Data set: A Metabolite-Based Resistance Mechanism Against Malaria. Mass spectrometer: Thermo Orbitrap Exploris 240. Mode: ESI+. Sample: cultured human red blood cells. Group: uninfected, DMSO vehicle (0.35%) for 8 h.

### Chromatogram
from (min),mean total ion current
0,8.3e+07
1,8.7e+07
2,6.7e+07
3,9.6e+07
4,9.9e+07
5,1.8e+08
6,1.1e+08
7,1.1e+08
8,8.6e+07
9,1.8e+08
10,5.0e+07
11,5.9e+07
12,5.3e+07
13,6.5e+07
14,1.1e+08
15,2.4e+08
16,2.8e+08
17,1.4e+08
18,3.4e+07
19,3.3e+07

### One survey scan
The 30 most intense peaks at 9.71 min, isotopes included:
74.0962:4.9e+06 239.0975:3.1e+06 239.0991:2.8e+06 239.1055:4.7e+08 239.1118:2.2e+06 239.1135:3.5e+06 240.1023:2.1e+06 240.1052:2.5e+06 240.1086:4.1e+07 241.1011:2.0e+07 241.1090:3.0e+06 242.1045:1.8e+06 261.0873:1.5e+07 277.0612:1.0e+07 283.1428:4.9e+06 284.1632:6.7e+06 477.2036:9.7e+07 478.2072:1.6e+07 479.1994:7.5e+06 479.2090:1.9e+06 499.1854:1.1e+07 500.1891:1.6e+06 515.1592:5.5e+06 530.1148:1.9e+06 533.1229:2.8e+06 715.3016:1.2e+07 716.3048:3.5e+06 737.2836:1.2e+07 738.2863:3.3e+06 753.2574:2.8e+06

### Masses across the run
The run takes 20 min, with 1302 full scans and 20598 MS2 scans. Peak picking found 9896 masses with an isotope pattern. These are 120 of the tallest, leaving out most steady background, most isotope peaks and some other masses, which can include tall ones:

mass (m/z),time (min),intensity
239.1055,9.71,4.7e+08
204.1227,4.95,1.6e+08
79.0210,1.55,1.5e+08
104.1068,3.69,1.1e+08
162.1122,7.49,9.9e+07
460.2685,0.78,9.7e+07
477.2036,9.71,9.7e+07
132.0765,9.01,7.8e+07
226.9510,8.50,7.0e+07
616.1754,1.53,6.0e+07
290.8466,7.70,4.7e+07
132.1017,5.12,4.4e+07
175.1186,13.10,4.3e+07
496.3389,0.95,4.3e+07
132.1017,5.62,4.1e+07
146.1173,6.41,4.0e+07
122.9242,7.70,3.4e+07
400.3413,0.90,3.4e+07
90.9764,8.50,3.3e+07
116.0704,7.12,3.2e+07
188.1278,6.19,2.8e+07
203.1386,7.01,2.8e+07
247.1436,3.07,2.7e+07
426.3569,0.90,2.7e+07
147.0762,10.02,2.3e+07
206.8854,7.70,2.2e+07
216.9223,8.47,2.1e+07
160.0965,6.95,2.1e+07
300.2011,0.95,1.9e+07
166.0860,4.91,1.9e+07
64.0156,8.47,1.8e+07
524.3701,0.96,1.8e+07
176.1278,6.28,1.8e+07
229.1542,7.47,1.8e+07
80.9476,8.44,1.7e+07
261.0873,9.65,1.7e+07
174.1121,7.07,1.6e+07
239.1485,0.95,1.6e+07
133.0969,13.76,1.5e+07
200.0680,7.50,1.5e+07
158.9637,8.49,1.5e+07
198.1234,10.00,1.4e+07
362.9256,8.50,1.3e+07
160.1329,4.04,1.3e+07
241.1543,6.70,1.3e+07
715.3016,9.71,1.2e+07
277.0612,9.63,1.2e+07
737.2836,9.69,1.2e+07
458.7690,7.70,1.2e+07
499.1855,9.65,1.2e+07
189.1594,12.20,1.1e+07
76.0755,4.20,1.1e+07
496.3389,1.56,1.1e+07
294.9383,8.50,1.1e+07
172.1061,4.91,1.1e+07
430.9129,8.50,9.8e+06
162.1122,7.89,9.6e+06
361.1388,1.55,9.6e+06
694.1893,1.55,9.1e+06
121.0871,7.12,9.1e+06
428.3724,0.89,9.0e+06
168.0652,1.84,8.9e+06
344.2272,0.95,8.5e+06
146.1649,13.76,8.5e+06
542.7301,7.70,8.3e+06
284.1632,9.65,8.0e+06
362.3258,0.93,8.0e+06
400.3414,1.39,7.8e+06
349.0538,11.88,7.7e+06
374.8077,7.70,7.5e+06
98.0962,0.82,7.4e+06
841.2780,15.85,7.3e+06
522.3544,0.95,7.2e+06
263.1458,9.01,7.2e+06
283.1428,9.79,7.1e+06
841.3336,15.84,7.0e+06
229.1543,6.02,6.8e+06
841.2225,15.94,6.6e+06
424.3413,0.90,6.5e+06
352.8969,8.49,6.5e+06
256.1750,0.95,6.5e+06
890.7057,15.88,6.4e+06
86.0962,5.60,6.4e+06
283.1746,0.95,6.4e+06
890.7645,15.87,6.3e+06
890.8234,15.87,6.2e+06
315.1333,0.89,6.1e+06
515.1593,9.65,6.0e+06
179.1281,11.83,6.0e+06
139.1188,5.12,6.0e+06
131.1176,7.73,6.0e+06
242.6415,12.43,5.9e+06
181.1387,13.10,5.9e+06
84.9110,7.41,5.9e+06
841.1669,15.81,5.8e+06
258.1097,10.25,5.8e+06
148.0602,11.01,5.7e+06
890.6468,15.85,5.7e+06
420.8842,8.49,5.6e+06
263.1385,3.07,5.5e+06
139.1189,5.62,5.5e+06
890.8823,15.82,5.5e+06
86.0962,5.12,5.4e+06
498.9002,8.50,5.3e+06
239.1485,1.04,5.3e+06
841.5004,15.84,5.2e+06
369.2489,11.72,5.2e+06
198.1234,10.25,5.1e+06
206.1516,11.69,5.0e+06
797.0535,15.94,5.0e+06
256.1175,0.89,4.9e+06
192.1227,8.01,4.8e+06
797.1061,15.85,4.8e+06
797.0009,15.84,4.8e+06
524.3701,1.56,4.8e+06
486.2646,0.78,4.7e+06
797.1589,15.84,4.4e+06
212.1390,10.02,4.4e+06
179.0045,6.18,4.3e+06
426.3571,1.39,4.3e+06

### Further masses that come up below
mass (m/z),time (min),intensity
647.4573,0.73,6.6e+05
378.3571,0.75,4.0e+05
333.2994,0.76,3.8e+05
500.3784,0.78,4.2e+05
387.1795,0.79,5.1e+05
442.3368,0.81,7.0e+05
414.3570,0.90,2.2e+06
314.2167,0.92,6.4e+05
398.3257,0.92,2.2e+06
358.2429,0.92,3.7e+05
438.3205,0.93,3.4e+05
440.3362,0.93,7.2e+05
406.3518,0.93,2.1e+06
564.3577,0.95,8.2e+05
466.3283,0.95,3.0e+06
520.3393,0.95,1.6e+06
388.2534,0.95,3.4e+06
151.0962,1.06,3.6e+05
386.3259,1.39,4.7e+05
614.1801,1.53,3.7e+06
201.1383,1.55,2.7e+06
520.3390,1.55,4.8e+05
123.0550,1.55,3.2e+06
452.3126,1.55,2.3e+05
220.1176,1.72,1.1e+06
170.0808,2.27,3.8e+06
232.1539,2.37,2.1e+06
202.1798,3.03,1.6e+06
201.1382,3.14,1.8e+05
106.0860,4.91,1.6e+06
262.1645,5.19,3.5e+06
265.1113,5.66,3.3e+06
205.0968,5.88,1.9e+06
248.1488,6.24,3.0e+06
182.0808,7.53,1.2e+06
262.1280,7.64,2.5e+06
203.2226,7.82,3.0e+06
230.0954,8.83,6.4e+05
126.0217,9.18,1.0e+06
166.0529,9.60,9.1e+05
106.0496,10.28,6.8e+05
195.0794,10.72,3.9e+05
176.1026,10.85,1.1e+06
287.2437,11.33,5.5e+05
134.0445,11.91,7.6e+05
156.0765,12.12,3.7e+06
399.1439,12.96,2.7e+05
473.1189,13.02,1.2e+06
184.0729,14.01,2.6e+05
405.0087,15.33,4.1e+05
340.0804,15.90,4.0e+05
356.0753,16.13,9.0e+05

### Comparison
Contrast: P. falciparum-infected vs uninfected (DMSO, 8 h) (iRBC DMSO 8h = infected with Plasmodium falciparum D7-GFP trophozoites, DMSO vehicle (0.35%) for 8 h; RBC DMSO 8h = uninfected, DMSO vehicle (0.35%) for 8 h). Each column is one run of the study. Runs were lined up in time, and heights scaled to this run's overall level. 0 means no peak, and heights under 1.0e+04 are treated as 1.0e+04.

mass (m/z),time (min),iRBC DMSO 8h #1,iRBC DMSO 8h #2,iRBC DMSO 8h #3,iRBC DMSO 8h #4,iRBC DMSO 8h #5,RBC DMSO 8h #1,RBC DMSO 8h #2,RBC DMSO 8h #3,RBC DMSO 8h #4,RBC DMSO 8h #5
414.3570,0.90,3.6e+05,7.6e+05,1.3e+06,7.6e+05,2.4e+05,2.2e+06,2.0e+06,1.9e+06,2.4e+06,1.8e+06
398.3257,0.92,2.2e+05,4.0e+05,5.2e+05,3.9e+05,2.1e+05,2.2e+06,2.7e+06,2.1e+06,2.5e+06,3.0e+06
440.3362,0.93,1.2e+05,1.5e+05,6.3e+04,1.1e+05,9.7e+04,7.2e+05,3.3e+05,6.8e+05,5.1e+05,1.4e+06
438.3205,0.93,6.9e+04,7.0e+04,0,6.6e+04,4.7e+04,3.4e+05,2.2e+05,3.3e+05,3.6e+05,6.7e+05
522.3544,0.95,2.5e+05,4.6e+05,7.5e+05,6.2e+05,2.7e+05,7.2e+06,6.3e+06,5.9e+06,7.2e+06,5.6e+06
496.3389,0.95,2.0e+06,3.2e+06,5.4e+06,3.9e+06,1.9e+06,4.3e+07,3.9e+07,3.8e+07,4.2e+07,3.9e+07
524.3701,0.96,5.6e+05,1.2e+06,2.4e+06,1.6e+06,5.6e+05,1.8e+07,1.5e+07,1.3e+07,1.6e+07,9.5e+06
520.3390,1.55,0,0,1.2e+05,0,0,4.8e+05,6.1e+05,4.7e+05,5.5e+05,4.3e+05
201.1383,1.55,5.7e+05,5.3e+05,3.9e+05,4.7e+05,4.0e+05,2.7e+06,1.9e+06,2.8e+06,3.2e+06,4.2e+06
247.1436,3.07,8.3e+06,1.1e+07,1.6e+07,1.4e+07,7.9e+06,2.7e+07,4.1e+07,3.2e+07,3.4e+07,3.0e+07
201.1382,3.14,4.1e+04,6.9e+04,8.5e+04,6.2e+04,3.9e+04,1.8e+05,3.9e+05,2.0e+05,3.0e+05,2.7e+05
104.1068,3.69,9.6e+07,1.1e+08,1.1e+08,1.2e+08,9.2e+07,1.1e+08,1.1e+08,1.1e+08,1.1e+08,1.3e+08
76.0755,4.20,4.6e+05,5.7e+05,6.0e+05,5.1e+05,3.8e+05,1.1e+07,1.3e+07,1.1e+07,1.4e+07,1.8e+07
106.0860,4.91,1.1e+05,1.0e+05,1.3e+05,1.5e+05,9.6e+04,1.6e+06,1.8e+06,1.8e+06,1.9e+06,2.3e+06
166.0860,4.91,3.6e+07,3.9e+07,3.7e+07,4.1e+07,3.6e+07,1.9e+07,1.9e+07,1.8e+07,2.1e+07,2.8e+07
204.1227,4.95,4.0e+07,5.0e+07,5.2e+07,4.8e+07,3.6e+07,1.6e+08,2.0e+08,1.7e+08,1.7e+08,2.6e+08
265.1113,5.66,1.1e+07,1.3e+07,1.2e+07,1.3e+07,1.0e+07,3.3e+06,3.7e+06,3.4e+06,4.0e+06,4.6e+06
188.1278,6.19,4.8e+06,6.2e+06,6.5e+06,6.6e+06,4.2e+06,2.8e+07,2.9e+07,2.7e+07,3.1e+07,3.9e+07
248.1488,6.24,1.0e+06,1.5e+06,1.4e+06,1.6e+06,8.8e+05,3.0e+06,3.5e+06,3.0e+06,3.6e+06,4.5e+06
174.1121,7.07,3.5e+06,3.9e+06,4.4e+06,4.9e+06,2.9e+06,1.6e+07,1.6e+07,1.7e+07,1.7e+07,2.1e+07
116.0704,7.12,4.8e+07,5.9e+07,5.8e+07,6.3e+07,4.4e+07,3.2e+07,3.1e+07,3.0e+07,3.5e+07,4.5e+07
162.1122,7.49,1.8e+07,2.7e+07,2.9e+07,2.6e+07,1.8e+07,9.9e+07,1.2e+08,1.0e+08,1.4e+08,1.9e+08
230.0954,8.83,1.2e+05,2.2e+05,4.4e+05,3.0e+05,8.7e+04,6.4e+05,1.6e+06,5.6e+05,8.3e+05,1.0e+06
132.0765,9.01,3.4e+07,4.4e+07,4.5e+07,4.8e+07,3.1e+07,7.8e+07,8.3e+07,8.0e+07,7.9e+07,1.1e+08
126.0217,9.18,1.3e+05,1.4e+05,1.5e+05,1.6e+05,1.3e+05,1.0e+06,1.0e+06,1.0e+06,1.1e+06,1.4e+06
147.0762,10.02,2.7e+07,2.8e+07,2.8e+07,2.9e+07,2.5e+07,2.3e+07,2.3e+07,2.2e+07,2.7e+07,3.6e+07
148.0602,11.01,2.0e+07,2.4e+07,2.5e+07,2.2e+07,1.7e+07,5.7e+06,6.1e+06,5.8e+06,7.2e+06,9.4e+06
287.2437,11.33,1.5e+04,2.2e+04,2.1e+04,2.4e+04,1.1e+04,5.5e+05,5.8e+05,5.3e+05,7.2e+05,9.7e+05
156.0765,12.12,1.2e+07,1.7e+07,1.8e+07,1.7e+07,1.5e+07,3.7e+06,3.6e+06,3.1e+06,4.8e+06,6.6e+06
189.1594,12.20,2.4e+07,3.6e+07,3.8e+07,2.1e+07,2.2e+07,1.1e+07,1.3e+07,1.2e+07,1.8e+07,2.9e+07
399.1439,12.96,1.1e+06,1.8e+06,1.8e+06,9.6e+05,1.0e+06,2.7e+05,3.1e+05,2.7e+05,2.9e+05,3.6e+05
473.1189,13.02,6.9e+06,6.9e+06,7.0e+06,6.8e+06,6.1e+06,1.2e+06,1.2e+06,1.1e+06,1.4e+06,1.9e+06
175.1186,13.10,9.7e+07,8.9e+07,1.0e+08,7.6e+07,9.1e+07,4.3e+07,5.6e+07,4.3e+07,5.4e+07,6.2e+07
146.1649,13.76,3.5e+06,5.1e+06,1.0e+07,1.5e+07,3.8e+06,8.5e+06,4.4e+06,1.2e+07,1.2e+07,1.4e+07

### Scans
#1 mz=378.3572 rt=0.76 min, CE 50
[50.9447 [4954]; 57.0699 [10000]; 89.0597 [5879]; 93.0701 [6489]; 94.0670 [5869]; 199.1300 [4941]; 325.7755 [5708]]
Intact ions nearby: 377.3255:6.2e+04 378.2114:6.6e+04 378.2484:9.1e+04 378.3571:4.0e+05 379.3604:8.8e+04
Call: [M+NH4]+ of C21H44O4; a weak lead is 2-[2-(2-pentadecoxyethoxy)ethoxy]ethanol, CCCCCCCCCCCCCCCOCCOCCOCCO or something close to it. This scan alone may not settle the call.
Annotated peaks:
m/z 57.0699 C4H9+
m/z 93.0701 C7H9+
Ranked candidates for C21H44O4 [M+NH4]+:
2-[2-(2-pentadecoxyethoxy)ethoxy]ethanol, CCCCCCCCCCCCCCCOCCOCCOCCO 0.26
something else 0.74

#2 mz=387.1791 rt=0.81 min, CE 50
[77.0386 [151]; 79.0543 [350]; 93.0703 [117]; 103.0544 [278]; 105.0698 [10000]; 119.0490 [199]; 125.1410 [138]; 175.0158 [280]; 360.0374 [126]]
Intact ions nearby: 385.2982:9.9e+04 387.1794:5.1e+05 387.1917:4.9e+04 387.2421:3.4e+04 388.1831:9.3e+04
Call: Tentatively Cc1ccc(C2OC3COC(c4ccc(C)cc4)OC3C(C(O)CO)O2)cc1 (C22H26O6, [M+H]+).
Annotated peaks:
m/z 105.0698 C8H9+
Ranked candidates for C22H26O6 [M+H]+:
Cc1ccc(C2OC3COC(c4ccc(C)cc4)OC3C(C(O)CO)O2)cc1 0.59
something else 0.41

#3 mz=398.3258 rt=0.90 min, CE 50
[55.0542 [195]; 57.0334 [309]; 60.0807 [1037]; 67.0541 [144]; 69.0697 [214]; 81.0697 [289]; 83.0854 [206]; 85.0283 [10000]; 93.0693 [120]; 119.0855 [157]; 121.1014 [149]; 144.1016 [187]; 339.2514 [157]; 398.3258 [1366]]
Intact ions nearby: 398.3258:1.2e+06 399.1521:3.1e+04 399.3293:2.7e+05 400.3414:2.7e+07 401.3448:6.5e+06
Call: Fragments are those of a acylcarnitine. Mass fits CAR 16:1, C23H43NO4, as [M+H]+.
Annotated peaks:
m/z 60.0807 C3H10N+
m/z 85.0283 C4H5O2+
m/z 398.3258 C23H44NO4+ (precursor)

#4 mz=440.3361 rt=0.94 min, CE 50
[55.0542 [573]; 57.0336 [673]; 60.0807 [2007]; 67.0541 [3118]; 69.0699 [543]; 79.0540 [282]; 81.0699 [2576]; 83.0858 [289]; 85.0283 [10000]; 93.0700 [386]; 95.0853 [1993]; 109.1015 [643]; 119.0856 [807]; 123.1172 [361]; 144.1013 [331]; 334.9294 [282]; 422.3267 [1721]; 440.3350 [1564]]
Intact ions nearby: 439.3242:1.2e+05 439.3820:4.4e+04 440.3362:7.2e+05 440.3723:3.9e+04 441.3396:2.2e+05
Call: acylcarnitine; CAR 18:2;O; C25H45NO5; [M+H]+.
Annotated peaks:
m/z 55.0542 C4H7+
m/z 57.0336 C3H5O+
m/z 60.0807 C3H10N+
m/z 67.0541 C5H7+
m/z 69.0699 C5H9+
m/z 81.0699 C6H9+
m/z 85.0283 C4H5O2+
m/z 95.0853 C7H11+
m/z 109.1015 C8H13+
m/z 119.0856 C9H11+
m/z 422.3267 C25H44NO4+ loss of H2O
m/z 440.3350 C25H46NO5+ (precursor)

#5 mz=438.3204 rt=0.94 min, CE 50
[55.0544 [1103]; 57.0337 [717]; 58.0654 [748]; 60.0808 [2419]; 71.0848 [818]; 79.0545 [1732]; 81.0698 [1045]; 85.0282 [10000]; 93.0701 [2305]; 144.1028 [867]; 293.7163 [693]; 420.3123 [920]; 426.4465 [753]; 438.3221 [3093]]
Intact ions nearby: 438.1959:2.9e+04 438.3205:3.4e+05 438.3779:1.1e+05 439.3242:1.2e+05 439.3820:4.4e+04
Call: Fragments are those of a acylcarnitine. Mass fits CAR 18:3;O, C25H43NO5, as [M+H]+.
Annotated peaks:
m/z 55.0544 C4H7+
m/z 57.0337 C3H5O+
m/z 58.0654 C3H8N+
m/z 60.0808 C3H10N+
m/z 71.0848 C5H11+
m/z 79.0545 C6H7+
m/z 81.0698 C6H9+
m/z 85.0282 C4H5O2+
m/z 93.0701 C7H9+
m/z 438.3221 C25H44NO5+ (precursor)

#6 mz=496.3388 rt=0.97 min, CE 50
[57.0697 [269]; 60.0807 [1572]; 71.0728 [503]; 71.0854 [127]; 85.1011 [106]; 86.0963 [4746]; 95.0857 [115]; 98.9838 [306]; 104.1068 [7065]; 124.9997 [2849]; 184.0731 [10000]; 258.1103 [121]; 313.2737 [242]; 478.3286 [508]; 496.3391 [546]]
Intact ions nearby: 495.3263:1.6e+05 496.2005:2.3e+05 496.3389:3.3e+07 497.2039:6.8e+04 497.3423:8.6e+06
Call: Level 3: LPC 16:0 | C24H50NO7P | [M+H]+. The spectrum gives chain length, not branching or attachment site.
Annotated peaks:
m/z 60.0807 C3H10N+
m/z 86.0963 C5H12N+
m/z 104.1068 C5H14NO+
m/z 124.9997 C2H6O4P+
m/z 184.0731 C5H15NO4P+
m/z 478.3286 C24H49NO6P+ loss of H2O
m/z 496.3391 C24H51NO7P+ (precursor)

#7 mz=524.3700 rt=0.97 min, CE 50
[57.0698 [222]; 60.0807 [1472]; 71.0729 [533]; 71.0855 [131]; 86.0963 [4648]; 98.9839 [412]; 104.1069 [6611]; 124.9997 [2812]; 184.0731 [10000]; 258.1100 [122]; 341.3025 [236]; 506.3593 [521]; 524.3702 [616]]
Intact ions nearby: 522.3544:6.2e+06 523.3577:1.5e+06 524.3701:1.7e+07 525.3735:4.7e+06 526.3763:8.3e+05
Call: [M+H]+ of LPC 18:0, C26H54NO7P (rule-based lipid annotation).
Annotated peaks:
m/z 60.0807 C3H10N+
m/z 86.0963 C5H12N+
m/z 98.9839 H4O4P+
m/z 104.1069 C5H14NO+
m/z 124.9997 C2H6O4P+
m/z 184.0731 C5H15NO4P+
m/z 506.3593 C26H53NO6P+ loss of H2O
m/z 524.3702 C26H55NO7P+ (precursor)

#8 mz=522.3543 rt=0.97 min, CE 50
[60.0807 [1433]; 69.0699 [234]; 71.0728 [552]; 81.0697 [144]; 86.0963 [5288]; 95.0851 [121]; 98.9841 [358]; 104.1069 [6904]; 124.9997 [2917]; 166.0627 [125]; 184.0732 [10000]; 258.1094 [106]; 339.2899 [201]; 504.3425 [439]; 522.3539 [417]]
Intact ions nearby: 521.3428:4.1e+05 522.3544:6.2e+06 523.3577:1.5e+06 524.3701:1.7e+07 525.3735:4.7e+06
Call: [M+H]+ of LPC 18:1, C26H52NO7P (rule-based lipid annotation).
Annotated peaks:
m/z 60.0807 C3H10N+
m/z 86.0963 C5H12N+
m/z 104.1069 C5H14NO+
m/z 124.9997 C2H6O4P+
m/z 184.0732 C5H15NO4P+
m/z 522.3539 C26H53NO7P+ (precursor)

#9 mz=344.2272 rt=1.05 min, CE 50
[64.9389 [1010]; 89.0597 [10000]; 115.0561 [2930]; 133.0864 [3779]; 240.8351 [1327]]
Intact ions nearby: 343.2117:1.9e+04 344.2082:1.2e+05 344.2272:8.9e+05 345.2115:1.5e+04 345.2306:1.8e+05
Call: heptaethylene glycol, OCCOCCOCCOCCOCCOCCOCCO; C14H30O8, [M+NH4]+. No standard was run.
Annotated peaks:
m/z 89.0597 C4H9O2+ (*CCOCCO)
m/z 133.0864 C6H13O3+ (*CCOCCOCCO)
Ranked candidates for C14H30O8 [M+NH4]+:
heptaethylene glycol, OCCOCCOCCOCCOCCOCCOCCO 0.97
something else 0.03

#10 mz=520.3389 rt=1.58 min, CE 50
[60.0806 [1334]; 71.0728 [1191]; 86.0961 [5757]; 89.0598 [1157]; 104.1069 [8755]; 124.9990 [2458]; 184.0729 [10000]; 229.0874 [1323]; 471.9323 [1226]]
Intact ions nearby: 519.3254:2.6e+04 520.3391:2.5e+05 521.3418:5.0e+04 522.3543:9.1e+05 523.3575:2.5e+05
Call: Lipid: LPC 18:2 (C26H50NO7P, [M+H]+).
Annotated peaks:
m/z 60.0806 C3H10N+
m/z 86.0961 C5H12N+
m/z 104.1069 C5H14NO+
m/z 124.9990 C2H6O4P+
m/z 184.0729 C5H15NO4P+

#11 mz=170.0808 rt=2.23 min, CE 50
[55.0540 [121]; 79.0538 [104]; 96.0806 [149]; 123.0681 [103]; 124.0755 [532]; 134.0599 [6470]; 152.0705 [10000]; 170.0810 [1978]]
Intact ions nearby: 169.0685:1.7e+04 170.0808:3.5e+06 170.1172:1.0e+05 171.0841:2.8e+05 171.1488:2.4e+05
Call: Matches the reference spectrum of pyridoxine. Formula C8H11NO3, ion [M+H]+, structure Cc1ncc(CO)c(CO)c1O.
Annotated peaks:
m/z 79.0538 C6H7+ loss of C2H5NO3
m/z 96.0806 C6H10N+ loss of C2H2O3
m/z 124.0755 C7H10NO+ loss of CH2O2
m/z 134.0599 C8H8NO+ loss of 2 H2O
m/z 152.0705 C8H10NO2+ loss of H2O
m/z 170.0810 C8H12NO3+ (precursor)

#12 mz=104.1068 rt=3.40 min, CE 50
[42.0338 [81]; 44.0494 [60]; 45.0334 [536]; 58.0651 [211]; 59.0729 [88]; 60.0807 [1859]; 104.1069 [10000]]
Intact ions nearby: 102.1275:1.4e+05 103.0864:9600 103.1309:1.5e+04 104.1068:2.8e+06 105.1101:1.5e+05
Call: Level 2: Choline | C5H14NO | [M]+ | C[N+](C)(C)CCO.
Annotated peaks:
m/z 44.0494 C2H6N+ loss of C3H8O
m/z 45.0334 C2H5O+ loss of C3H9N
m/z 58.0651 C3H8N+ dimethyliminium
m/z 60.0807 C3H10N+ protonated trimethylamine
m/z 104.1069 C5H14NO+ (precursor)

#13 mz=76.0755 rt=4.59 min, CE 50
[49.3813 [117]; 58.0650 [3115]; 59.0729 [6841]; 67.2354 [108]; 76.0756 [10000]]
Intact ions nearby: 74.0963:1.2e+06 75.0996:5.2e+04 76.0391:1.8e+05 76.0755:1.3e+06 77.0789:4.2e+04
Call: Trimethylamine N-oxide, C[N+](C)(C)[O-]; C3H9NO, [M+H]+. No standard was run.
Annotated peaks:
m/z 58.0650 C3H8N+ loss of H2O
m/z 76.0756 C3H10NO+ (precursor)
Ranked candidates for C3H9NO [M+H]+:
Trimethylamine N-oxide, C[N+](C)(C)[O-] 0.90
something else 0.10

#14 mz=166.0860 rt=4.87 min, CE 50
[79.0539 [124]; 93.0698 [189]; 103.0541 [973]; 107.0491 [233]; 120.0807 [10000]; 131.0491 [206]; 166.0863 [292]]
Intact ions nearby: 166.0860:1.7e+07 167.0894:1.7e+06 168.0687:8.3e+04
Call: [M+H]+, C9H11NO2, NC(Cc1ccccc1)C(=O)O, Phenylalanine [level 2]. Belongs to Organic acids and derivatives / Carboxylic acids and derivatives.
Annotated peaks:
m/z 79.0539 C6H7+ loss of C3H5NO2
m/z 93.0698 C7H9+ loss of C2H3NO2
m/z 103.0541 C8H7+ loss of CH5NO2
m/z 107.0491 C7H7O+ loss of C2H5NO
m/z 120.0807 C8H10N+ loss of CH2O2
m/z 131.0491 C9H7O+ loss of H2O + NH3
m/z 166.0863 C9H12NO2+ (precursor)

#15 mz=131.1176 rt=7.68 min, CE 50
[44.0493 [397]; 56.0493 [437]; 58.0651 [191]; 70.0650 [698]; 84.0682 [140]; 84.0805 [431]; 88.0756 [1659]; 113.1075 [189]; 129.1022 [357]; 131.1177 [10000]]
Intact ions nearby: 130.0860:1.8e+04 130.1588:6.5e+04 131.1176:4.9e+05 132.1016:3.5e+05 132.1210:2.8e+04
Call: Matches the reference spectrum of 1-Piperazineethanol. Formula C6H14N2O, ion [M+H]+, structure N1CCN(CCO)CC1.
Annotated peaks:
m/z 44.0493 C2H6N+ loss of C4H9NO
m/z 56.0493 C3H6N+ loss of C3H9NO
m/z 58.0651 C3H8N+ loss of C3H7NO
m/z 70.0650 C4H8N+ loss of C2H7NO
m/z 84.0805 C5H10N+ loss of CH5NO
m/z 88.0756 C4H10NO+ loss of C2H5N
m/z 113.1075 C6H13N2+ loss of H2O
m/z 131.1177 C6H15N2O+ (precursor)

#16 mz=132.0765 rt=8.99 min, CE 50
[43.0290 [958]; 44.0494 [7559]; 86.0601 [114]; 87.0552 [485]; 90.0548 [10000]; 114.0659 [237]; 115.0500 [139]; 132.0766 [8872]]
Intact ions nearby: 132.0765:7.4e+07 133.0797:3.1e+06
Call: Neutral formula C4H9N3O2 ([M+H]+); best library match Creatine, SMILES CN(CC(=O)O)C(=N)N.
Annotated peaks:
m/z 44.0494 C2H6N+ loss of C2H4N2O2
m/z 87.0552 C3H7N2O+ loss of CH3NO
m/z 90.0548 C3H8NO2+ loss of CH2N2
m/z 114.0659 C4H8N3O+ loss of H2O
m/z 115.0500 C4H7N2O2+ loss of NH3
m/z 132.0766 C4H10N3O2+ (precursor)

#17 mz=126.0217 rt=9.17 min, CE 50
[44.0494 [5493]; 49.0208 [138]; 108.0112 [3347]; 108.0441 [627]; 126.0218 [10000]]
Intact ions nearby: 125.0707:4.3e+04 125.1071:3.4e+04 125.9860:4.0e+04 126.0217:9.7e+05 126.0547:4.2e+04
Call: Taurine, NCCS(=O)(=O)O; C2H7NO3S, [M+H]+. No standard was run. Class: Organic sulfonic acids and derivatives.
Annotated peaks:
m/z 44.0494 C2H6N+ loss of H2O3S
m/z 108.0112 C2H6NO2S+ loss of H2O
m/z 126.0218 C2H8NO3S+ (precursor)
Ranked candidates for C2H7NO3S [M+H]+:
Taurine, NCCS(=O)(=O)O 0.96
something else 0.04

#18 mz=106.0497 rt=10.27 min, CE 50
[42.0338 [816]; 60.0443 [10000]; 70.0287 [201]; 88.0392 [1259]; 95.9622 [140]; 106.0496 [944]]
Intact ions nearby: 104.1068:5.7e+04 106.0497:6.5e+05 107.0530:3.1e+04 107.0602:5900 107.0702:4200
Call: [M+H]+ of C3H7NO3, probably SERINE, NC(CO)C(=O)O.
Annotated peaks:
m/z 42.0338 C2H4N+ loss of CH2O2 + H2O
m/z 60.0443 C2H6NO+ loss of CH2O2
m/z 88.0392 C3H6NO2+ loss of H2O
m/z 106.0496 C3H8NO3+ (precursor)
Ranked candidates for C3H7NO3 [M+H]+:
SERINE, NC(CO)C(=O)O 0.85
something else 0.15

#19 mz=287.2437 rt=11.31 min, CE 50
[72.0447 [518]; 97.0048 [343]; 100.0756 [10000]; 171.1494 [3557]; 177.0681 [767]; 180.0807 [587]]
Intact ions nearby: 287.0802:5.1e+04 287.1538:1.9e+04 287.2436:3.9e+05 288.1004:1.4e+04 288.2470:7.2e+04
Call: Tentatively N1,N12-Diacetylspermine, CC(=O)NCCCNCCCCNCCCNC(C)=O (C14H30N4O2, [M+H]+).
Annotated peaks:
m/z 72.0447 C3H6NO+
m/z 100.0756 C5H10NO+
m/z 171.1494 C9H19N2O+
Ranked candidates for C14H30N4O2 [M+H]+:
N1,N12-Diacetylspermine, CC(=O)NCCCNCCCCNCCCNC(C)=O 0.67
something else 0.33

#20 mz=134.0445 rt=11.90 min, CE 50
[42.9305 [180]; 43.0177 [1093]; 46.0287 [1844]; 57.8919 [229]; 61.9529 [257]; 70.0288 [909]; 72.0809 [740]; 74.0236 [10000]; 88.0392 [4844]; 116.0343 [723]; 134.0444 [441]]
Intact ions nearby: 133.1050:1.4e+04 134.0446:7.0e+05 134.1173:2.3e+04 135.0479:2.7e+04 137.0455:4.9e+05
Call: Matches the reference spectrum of Aspartic acid. Formula C4H7NO4, ion [M+H]+, structure NC(CC(=O)O)C(=O)O. Compound class: Organic acids and derivatives > Carboxylic acids and derivatives.
Annotated peaks:
m/z 43.0177 C2H3O+ loss of C2H5NO3
m/z 46.0287 CH4NO+ loss of C3H4O3
m/z 70.0288 C3H4NO+ loss of CH2O2 + H2O
m/z 74.0236 C2H4NO2+ loss of C2H4O2
m/z 88.0392 C3H6NO2+ loss of CH2O2
m/z 116.0343 C4H6NO3+ loss of H2O
m/z 134.0444 C4H8NO4+ (precursor)

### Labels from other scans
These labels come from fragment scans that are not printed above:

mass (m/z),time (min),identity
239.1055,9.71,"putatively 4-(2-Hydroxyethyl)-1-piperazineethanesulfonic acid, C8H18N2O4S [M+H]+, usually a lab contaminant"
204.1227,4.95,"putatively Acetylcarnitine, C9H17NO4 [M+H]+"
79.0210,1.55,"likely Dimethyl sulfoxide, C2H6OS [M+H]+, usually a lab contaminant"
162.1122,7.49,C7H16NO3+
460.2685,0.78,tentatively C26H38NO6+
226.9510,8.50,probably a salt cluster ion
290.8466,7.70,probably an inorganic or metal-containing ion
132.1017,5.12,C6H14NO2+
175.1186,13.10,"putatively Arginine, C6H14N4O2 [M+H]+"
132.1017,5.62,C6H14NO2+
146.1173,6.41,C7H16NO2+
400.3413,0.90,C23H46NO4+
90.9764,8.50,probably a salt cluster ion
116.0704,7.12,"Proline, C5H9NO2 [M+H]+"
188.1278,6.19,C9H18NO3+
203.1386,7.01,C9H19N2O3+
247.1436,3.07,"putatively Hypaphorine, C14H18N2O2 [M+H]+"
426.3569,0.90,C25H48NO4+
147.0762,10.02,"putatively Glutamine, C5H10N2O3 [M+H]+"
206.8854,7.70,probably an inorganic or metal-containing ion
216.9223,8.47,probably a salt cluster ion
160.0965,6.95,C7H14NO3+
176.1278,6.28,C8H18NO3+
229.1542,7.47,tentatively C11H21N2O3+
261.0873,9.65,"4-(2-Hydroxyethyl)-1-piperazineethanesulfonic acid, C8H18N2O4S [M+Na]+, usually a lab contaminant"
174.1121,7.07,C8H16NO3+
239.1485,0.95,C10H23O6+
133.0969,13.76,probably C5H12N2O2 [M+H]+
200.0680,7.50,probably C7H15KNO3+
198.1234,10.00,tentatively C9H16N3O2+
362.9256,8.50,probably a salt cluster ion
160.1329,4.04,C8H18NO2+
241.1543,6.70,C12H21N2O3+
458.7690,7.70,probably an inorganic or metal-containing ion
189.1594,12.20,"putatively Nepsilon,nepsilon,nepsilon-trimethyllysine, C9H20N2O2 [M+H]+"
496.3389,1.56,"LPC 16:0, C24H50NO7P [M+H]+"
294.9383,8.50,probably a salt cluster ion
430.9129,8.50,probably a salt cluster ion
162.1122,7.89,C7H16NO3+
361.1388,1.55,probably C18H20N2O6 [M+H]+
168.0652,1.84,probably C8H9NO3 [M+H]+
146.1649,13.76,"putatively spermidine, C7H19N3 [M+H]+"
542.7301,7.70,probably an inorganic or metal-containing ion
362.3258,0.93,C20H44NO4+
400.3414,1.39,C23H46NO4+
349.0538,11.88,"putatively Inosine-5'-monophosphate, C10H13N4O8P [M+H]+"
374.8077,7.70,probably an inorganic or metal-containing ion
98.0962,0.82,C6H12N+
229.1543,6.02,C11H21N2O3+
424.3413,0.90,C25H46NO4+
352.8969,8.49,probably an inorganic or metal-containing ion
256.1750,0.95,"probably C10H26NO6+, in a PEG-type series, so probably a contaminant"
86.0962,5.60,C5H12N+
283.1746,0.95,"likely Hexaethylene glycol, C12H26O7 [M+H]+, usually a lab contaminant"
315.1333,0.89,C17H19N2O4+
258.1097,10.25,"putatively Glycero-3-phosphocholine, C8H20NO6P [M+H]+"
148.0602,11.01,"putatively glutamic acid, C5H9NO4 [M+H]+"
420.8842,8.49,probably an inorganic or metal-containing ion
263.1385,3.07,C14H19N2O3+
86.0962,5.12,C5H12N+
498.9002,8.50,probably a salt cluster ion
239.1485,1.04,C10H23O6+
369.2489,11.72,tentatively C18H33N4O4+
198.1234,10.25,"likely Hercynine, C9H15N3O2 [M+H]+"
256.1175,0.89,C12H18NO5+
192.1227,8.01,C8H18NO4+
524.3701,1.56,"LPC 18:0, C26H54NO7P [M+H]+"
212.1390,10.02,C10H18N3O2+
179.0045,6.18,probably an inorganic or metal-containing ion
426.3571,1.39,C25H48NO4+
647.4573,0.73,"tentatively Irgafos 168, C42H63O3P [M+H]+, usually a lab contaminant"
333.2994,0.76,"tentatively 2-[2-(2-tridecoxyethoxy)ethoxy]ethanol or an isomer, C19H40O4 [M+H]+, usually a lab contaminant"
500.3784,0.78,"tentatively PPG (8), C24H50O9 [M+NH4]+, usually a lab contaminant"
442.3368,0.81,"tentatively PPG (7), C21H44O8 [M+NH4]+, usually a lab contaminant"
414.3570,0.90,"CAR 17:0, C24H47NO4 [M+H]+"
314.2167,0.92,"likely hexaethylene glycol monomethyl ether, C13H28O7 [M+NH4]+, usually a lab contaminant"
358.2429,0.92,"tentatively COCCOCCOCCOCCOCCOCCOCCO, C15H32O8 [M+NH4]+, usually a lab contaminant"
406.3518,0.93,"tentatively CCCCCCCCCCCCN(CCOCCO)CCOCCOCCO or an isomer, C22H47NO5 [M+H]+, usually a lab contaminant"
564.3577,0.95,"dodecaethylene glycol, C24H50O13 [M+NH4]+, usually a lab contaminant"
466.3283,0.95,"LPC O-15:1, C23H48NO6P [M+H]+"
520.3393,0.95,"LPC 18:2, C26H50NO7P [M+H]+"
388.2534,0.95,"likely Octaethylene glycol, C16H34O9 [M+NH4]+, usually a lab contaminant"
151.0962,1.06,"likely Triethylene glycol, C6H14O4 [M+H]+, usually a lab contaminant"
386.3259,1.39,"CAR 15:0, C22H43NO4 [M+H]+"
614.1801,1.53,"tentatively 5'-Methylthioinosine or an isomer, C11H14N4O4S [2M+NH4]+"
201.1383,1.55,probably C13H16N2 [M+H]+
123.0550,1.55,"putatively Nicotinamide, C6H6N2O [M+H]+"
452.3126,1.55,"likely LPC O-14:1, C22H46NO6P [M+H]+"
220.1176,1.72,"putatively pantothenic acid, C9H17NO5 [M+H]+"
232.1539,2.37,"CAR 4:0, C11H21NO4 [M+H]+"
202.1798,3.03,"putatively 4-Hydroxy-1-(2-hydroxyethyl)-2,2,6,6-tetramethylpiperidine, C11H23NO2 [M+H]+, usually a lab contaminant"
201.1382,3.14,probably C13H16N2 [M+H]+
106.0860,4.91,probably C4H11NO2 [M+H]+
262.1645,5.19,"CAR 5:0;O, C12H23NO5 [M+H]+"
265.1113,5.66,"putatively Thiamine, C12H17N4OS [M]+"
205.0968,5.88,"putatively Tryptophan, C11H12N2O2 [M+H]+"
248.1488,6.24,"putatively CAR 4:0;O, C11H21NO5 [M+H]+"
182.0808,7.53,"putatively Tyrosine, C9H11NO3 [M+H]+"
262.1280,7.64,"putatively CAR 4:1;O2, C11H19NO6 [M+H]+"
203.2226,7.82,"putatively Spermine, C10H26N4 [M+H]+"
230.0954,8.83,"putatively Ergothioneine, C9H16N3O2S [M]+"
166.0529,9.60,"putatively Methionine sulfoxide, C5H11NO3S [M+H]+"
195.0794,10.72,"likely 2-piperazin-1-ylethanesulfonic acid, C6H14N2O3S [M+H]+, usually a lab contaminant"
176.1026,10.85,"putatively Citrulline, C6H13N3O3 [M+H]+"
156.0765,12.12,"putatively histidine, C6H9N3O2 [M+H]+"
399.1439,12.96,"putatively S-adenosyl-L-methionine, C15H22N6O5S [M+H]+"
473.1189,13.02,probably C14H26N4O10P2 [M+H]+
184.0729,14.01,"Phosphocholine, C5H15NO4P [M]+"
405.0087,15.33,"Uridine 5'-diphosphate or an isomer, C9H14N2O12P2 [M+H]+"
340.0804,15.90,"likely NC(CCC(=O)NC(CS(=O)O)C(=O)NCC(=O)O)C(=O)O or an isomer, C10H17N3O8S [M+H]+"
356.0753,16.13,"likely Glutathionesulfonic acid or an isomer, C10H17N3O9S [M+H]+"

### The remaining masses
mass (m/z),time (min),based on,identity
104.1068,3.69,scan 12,"putatively Choline, C5H14NO [M]+"
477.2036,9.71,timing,"probably [2M+H]+ of the molecule that gives 239.1055 (C8H18N2O4S), usually a lab contaminant"
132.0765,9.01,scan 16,"putatively Creatine, C4H9N3O2 [M+H]+"
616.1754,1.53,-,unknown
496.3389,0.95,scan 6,"LPC 16:0, C24H50NO7P [M+H]+"
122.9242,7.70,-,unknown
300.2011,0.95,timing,"probably [M+NH4]+ of the molecule that gives 283.1746 (likely Hexaethylene glycol), usually a lab contaminant"
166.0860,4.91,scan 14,"putatively Phenylalanine, C9H11NO2 [M+H]+"
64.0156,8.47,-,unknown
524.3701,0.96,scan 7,"LPC 18:0, C26H54NO7P [M+H]+"
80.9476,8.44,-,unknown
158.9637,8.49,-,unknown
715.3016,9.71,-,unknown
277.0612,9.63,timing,"probably [M+K]+ of the molecule that gives 261.0873 (C8H18N2O4S), usually a lab contaminant"
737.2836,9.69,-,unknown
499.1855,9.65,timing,"probably [2M+Na]+ of the molecule that gives 261.0873 (C8H18N2O4S), usually a lab contaminant"
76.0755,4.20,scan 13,"Trimethylamine N-oxide, C3H9NO [M+H]+"
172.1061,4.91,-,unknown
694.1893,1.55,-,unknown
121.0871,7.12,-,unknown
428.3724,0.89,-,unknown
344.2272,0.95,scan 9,"heptaethylene glycol, C14H30O8 [M+NH4]+, usually a lab contaminant"
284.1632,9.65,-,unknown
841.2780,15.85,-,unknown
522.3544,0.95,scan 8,"LPC 18:1, C26H52NO7P [M+H]+"
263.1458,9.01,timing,probably [2M+H]+ of the molecule that gives 132.0765 (putatively Creatine)
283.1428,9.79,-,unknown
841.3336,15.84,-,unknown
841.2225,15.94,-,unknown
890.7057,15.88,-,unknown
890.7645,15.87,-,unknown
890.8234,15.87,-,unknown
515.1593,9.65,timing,"probably [2M+K]+ of the molecule that gives 261.0873 (C8H18N2O4S), usually a lab contaminant"
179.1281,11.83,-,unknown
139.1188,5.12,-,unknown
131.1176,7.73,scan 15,"putatively 1-Piperazineethanol, C6H14N2O [M+H]+, usually a lab contaminant"
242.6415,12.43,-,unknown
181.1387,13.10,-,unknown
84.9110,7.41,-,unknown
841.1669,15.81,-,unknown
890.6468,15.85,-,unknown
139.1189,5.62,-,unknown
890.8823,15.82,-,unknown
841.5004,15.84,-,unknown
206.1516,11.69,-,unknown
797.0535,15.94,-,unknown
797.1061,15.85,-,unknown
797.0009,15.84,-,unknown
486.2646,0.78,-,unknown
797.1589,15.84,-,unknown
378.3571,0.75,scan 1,"tentatively 2-[2-(2-pentadecoxyethoxy)ethoxy]ethanol or an isomer, C21H44O4 [M+NH4]+, usually a lab contaminant"
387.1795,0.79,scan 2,"tentatively Cc1ccc(C2OC3COC(c4ccc(C)cc4)OC3C(C(O)CO)O2)cc1, C22H26O6 [M+H]+"
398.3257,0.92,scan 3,"CAR 16:1, C23H43NO4 [M+H]+"
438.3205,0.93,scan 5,"CAR 18:3;O, C25H43NO5 [M+H]+"
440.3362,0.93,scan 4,"CAR 18:2;O, C25H45NO5 [M+H]+"
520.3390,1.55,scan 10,"LPC 18:2, C26H50NO7P [M+H]+"
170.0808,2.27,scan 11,"putatively pyridoxine, C8H11NO3 [M+H]+"
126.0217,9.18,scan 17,"Taurine, C2H7NO3S [M+H]+"
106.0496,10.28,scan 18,"likely SERINE, C3H7NO3 [M+H]+"
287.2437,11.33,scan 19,"tentatively N1,N12-Diacetylspermine, C14H30N4O2 [M+H]+"
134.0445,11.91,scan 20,"putatively Aspartic acid, C4H7NO4 [M+H]+"

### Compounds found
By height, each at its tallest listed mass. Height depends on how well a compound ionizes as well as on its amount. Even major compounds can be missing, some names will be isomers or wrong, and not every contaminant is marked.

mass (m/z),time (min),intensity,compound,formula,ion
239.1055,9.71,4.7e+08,"putatively 4-(2-Hydroxyethyl)-1-piperazineethanesulfonic acid, usually a lab contaminant",C8H18N2O4S,[M+H]+
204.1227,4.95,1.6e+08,putatively Acetylcarnitine,C9H17NO4,[M+H]+
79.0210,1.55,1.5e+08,"likely Dimethyl sulfoxide, usually a lab contaminant",C2H6OS,[M+H]+
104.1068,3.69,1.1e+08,putatively Choline,C5H14NO,[M]+
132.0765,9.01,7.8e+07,putatively Creatine,C4H9N3O2,[M+H]+
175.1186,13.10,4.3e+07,putatively Arginine,C6H14N4O2,[M+H]+
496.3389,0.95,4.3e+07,LPC 16:0,C24H50NO7P,[M+H]+
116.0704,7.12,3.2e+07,Proline,C5H9NO2,[M+H]+
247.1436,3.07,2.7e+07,putatively Hypaphorine,C14H18N2O2,[M+H]+
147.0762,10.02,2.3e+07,putatively Glutamine,C5H10N2O3,[M+H]+
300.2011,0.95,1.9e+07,"likely Hexaethylene glycol, usually a lab contaminant",C12H26O7,probably [M+NH4]+
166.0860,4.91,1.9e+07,putatively Phenylalanine,C9H11NO2,[M+H]+
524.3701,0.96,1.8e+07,LPC 18:0,C26H54NO7P,[M+H]+
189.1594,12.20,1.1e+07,"putatively Nepsilon,nepsilon,nepsilon-trimethyllysine",C9H20N2O2,[M+H]+
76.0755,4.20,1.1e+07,Trimethylamine N-oxide,C3H9NO,[M+H]+
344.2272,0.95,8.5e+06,"heptaethylene glycol, usually a lab contaminant",C14H30O8,[M+NH4]+
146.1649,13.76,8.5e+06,putatively spermidine,C7H19N3,[M+H]+
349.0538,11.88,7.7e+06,putatively Inosine-5'-monophosphate,C10H13N4O8P,[M+H]+
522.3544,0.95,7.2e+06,LPC 18:1,C26H52NO7P,[M+H]+
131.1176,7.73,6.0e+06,"putatively 1-Piperazineethanol, usually a lab contaminant",C6H14N2O,[M+H]+
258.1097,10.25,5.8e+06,putatively Glycero-3-phosphocholine,C8H20NO6P,[M+H]+
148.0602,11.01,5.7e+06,putatively glutamic acid,C5H9NO4,[M+H]+
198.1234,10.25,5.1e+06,likely Hercynine,C9H15N3O2,[M+H]+
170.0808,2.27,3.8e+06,putatively pyridoxine,C8H11NO3,[M+H]+
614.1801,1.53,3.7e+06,tentatively 5'-Methylthioinosine or an isomer,C11H14N4O4S,[2M+NH4]+
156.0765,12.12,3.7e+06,putatively histidine,C6H9N3O2,[M+H]+
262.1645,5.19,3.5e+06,CAR 5:0;O,C12H23NO5,[M+H]+
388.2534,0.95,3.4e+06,"likely Octaethylene glycol, usually a lab contaminant",C16H34O9,[M+NH4]+
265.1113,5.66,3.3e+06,putatively Thiamine,C12H17N4OS,[M]+
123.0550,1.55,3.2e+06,putatively Nicotinamide,C6H6N2O,[M+H]+
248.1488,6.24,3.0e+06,putatively CAR 4:0;O,C11H21NO5,[M+H]+
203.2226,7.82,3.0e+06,putatively Spermine,C10H26N4,[M+H]+
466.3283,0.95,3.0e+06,LPC O-15:1,C23H48NO6P,[M+H]+
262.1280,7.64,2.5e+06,putatively CAR 4:1;O2,C11H19NO6,[M+H]+
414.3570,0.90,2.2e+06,CAR 17:0,C24H47NO4,[M+H]+
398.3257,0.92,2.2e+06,CAR 16:1,C23H43NO4,[M+H]+
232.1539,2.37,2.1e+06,CAR 4:0,C11H21NO4,[M+H]+
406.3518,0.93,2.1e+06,"tentatively CCCCCCCCCCCCN(CCOCCO)CCOCCOCCO or an isomer, usually a lab contaminant",C22H47NO5,[M+H]+
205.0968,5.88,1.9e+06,putatively Tryptophan,C11H12N2O2,[M+H]+
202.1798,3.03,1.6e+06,"putatively 4-Hydroxy-1-(2-hydroxyethyl)-2,2,6,6-tetramethylpiperidine, usually a lab contaminant",C11H23NO2,[M+H]+
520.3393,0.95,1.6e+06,LPC 18:2,C26H50NO7P,[M+H]+
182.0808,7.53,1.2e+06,putatively Tyrosine,C9H11NO3,[M+H]+
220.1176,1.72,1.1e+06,putatively pantothenic acid,C9H17NO5,[M+H]+
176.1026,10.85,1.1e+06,putatively Citrulline,C6H13N3O3,[M+H]+
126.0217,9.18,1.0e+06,Taurine,C2H7NO3S,[M+H]+
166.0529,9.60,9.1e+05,putatively Methionine sulfoxide,C5H11NO3S,[M+H]+
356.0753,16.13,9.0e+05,likely Glutathionesulfonic acid or an isomer,C10H17N3O9S,[M+H]+
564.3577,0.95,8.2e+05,"dodecaethylene glycol, usually a lab contaminant",C24H50O13,[M+NH4]+
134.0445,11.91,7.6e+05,putatively Aspartic acid,C4H7NO4,[M+H]+
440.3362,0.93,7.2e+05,CAR 18:2;O,C25H45NO5,[M+H]+
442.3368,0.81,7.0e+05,"tentatively PPG (7), usually a lab contaminant",C21H44O8,[M+NH4]+
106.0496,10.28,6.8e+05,likely SERINE,C3H7NO3,[M+H]+
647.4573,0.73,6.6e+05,"tentatively Irgafos 168, usually a lab contaminant",C42H63O3P,[M+H]+
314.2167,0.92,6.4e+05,"likely hexaethylene glycol monomethyl ether, usually a lab contaminant",C13H28O7,[M+NH4]+
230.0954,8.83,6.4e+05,putatively Ergothioneine,C9H16N3O2S,[M]+
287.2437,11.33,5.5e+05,"tentatively N1,N12-Diacetylspermine",C14H30N4O2,[M+H]+
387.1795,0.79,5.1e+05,tentatively Cc1ccc(C2OC3COC(c4ccc(C)cc4)OC3C(C(O)CO)O2)cc1,C22H26O6,[M+H]+
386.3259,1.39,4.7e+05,CAR 15:0,C22H43NO4,[M+H]+
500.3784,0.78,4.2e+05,"tentatively PPG (8), usually a lab contaminant",C24H50O9,[M+NH4]+
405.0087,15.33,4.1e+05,Uridine 5'-diphosphate or an isomer,C9H14N2O12P2,[M+H]+
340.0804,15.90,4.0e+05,likely NC(CCC(=O)NC(CS(=O)O)C(=O)NCC(=O)O)C(=O)O or an isomer,C10H17N3O8S,[M+H]+
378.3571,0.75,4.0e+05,"tentatively 2-[2-(2-pentadecoxyethoxy)ethoxy]ethanol or an isomer, usually a lab contaminant",C21H44O4,[M+NH4]+
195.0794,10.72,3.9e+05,"likely 2-piperazin-1-ylethanesulfonic acid, usually a lab contaminant",C6H14N2O3S,[M+H]+
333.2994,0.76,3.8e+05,"tentatively 2-[2-(2-tridecoxyethoxy)ethoxy]ethanol or an isomer, usually a lab contaminant",C19H40O4,[M+H]+
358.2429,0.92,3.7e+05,"tentatively COCCOCCOCCOCCOCCOCCOCCO, usually a lab contaminant",C15H32O8,[M+NH4]+
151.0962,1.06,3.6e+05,"likely Triethylene glycol, usually a lab contaminant",C6H14O4,[M+H]+
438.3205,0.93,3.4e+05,CAR 18:3;O,C25H43NO5,[M+H]+
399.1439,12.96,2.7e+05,putatively S-adenosyl-L-methionine,C15H22N6O5S,[M+H]+
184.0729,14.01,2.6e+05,Phosphocholine,C5H15NO4P,[M]+
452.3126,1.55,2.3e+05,likely LPC O-14:1,C22H46NO6P,[M+H]+

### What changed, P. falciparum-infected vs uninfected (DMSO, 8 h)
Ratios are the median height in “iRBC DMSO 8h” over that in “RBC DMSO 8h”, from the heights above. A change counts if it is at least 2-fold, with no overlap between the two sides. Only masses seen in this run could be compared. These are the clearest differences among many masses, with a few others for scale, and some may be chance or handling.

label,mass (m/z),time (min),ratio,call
probably C14H26N4O10P2 [M+H]+,473.1189,13.02,5.8,more in iRBC DMSO 8h
"putatively histidine, C6H9N3O2 [M+H]+",156.0765,12.12,4.6,more in iRBC DMSO 8h
"putatively S-adenosyl-L-methionine, C15H22N6O5S [M+H]+",399.1439,12.96,3.8,more in iRBC DMSO 8h
"putatively glutamic acid, C5H9NO4 [M+H]+",148.0602,11.01,3.6,more in iRBC DMSO 8h
"putatively Thiamine, C12H17N4OS [M]+",265.1113,5.66,3.2,more in iRBC DMSO 8h
"putatively Phenylalanine, C9H11NO2 [M+H]+",166.0860,4.91,1.9,not clearly different
"putatively Nepsilon,nepsilon,nepsilon-trimethyllysine, C9H20N2O2 [M+H]+",189.1594,12.20,1.8,not clearly different
"Proline, C5H9NO2 [M+H]+",116.0704,7.12,1.8,not clearly different
"putatively Arginine, C6H14N4O2 [M+H]+",175.1186,13.10,1.7,not clearly different
"putatively Glutamine, C5H10N2O3 [M+H]+",147.0762,10.02,1.2,not clearly different
"putatively Choline, C5H14NO [M]+",104.1068,3.69,1,not clearly different
"putatively Creatine, C4H9N3O2 [M+H]+",132.0765,9.01,0.55,not clearly different
"putatively spermidine, C7H19N3 [M+H]+",146.1649,13.76,0.42,not clearly different
"putatively CAR 4:0;O, C11H21NO5 [M+H]+",248.1488,6.24,0.4,less in iRBC DMSO 8h
"CAR 17:0, C24H47NO4 [M+H]+",414.3570,0.90,0.38,less in iRBC DMSO 8h
"putatively Hypaphorine, C14H18N2O2 [M+H]+",247.1436,3.07,0.34,less in iRBC DMSO 8h
"putatively Acetylcarnitine, C9H17NO4 [M+H]+",204.1227,4.95,0.28,less in iRBC DMSO 8h
"putatively Ergothioneine, C9H16N3O2S [M]+",230.0954,8.83,0.27,less in iRBC DMSO 8h
probably C13H16N2 [M+H]+,201.1382,3.14,0.23,less in iRBC DMSO 8h
C8H16NO3+,174.1121,7.07,0.23,less in iRBC DMSO 8h
C7H16NO3+,162.1122,7.49,0.22,less in iRBC DMSO 8h
C9H18NO3+,188.1278,6.19,0.21,less in iRBC DMSO 8h
"CAR 18:3;O, C25H43NO5 [M+H]+",438.3205,0.93,0.19,less in iRBC DMSO 8h
probably C13H16N2 [M+H]+,201.1383,1.55,0.17,less in iRBC DMSO 8h
"CAR 18:2;O, C25H45NO5 [M+H]+",440.3362,0.93,0.16,less in iRBC DMSO 8h
"CAR 16:1, C23H43NO4 [M+H]+",398.3257,0.92,0.16,less in iRBC DMSO 8h
"Taurine, C2H7NO3S [M+H]+",126.0217,9.18,0.14,less in iRBC DMSO 8h
"LPC 16:0, C24H50NO7P [M+H]+",496.3389,0.95,0.082,less in iRBC DMSO 8h
"LPC 18:0, C26H54NO7P [M+H]+",524.3701,0.96,0.08,less in iRBC DMSO 8h
"LPC 18:1, C26H52NO7P [M+H]+",522.3544,0.95,0.073,less in iRBC DMSO 8h
probably C4H11NO2 [M+H]+,106.0860,4.91,0.061,less in iRBC DMSO 8h
"Trimethylamine N-oxide, C3H9NO [M+H]+",76.0755,4.20,0.039,less in iRBC DMSO 8h
"tentatively N1,N12-Diacetylspermine, C14H30N4O2 [M+H]+",287.2437,11.33,0.036,less in iRBC DMSO 8h
"LPC 18:2, C26H50NO7P [M+H]+",520.3390,1.55,under 0.021,less in iRBC DMSO 8h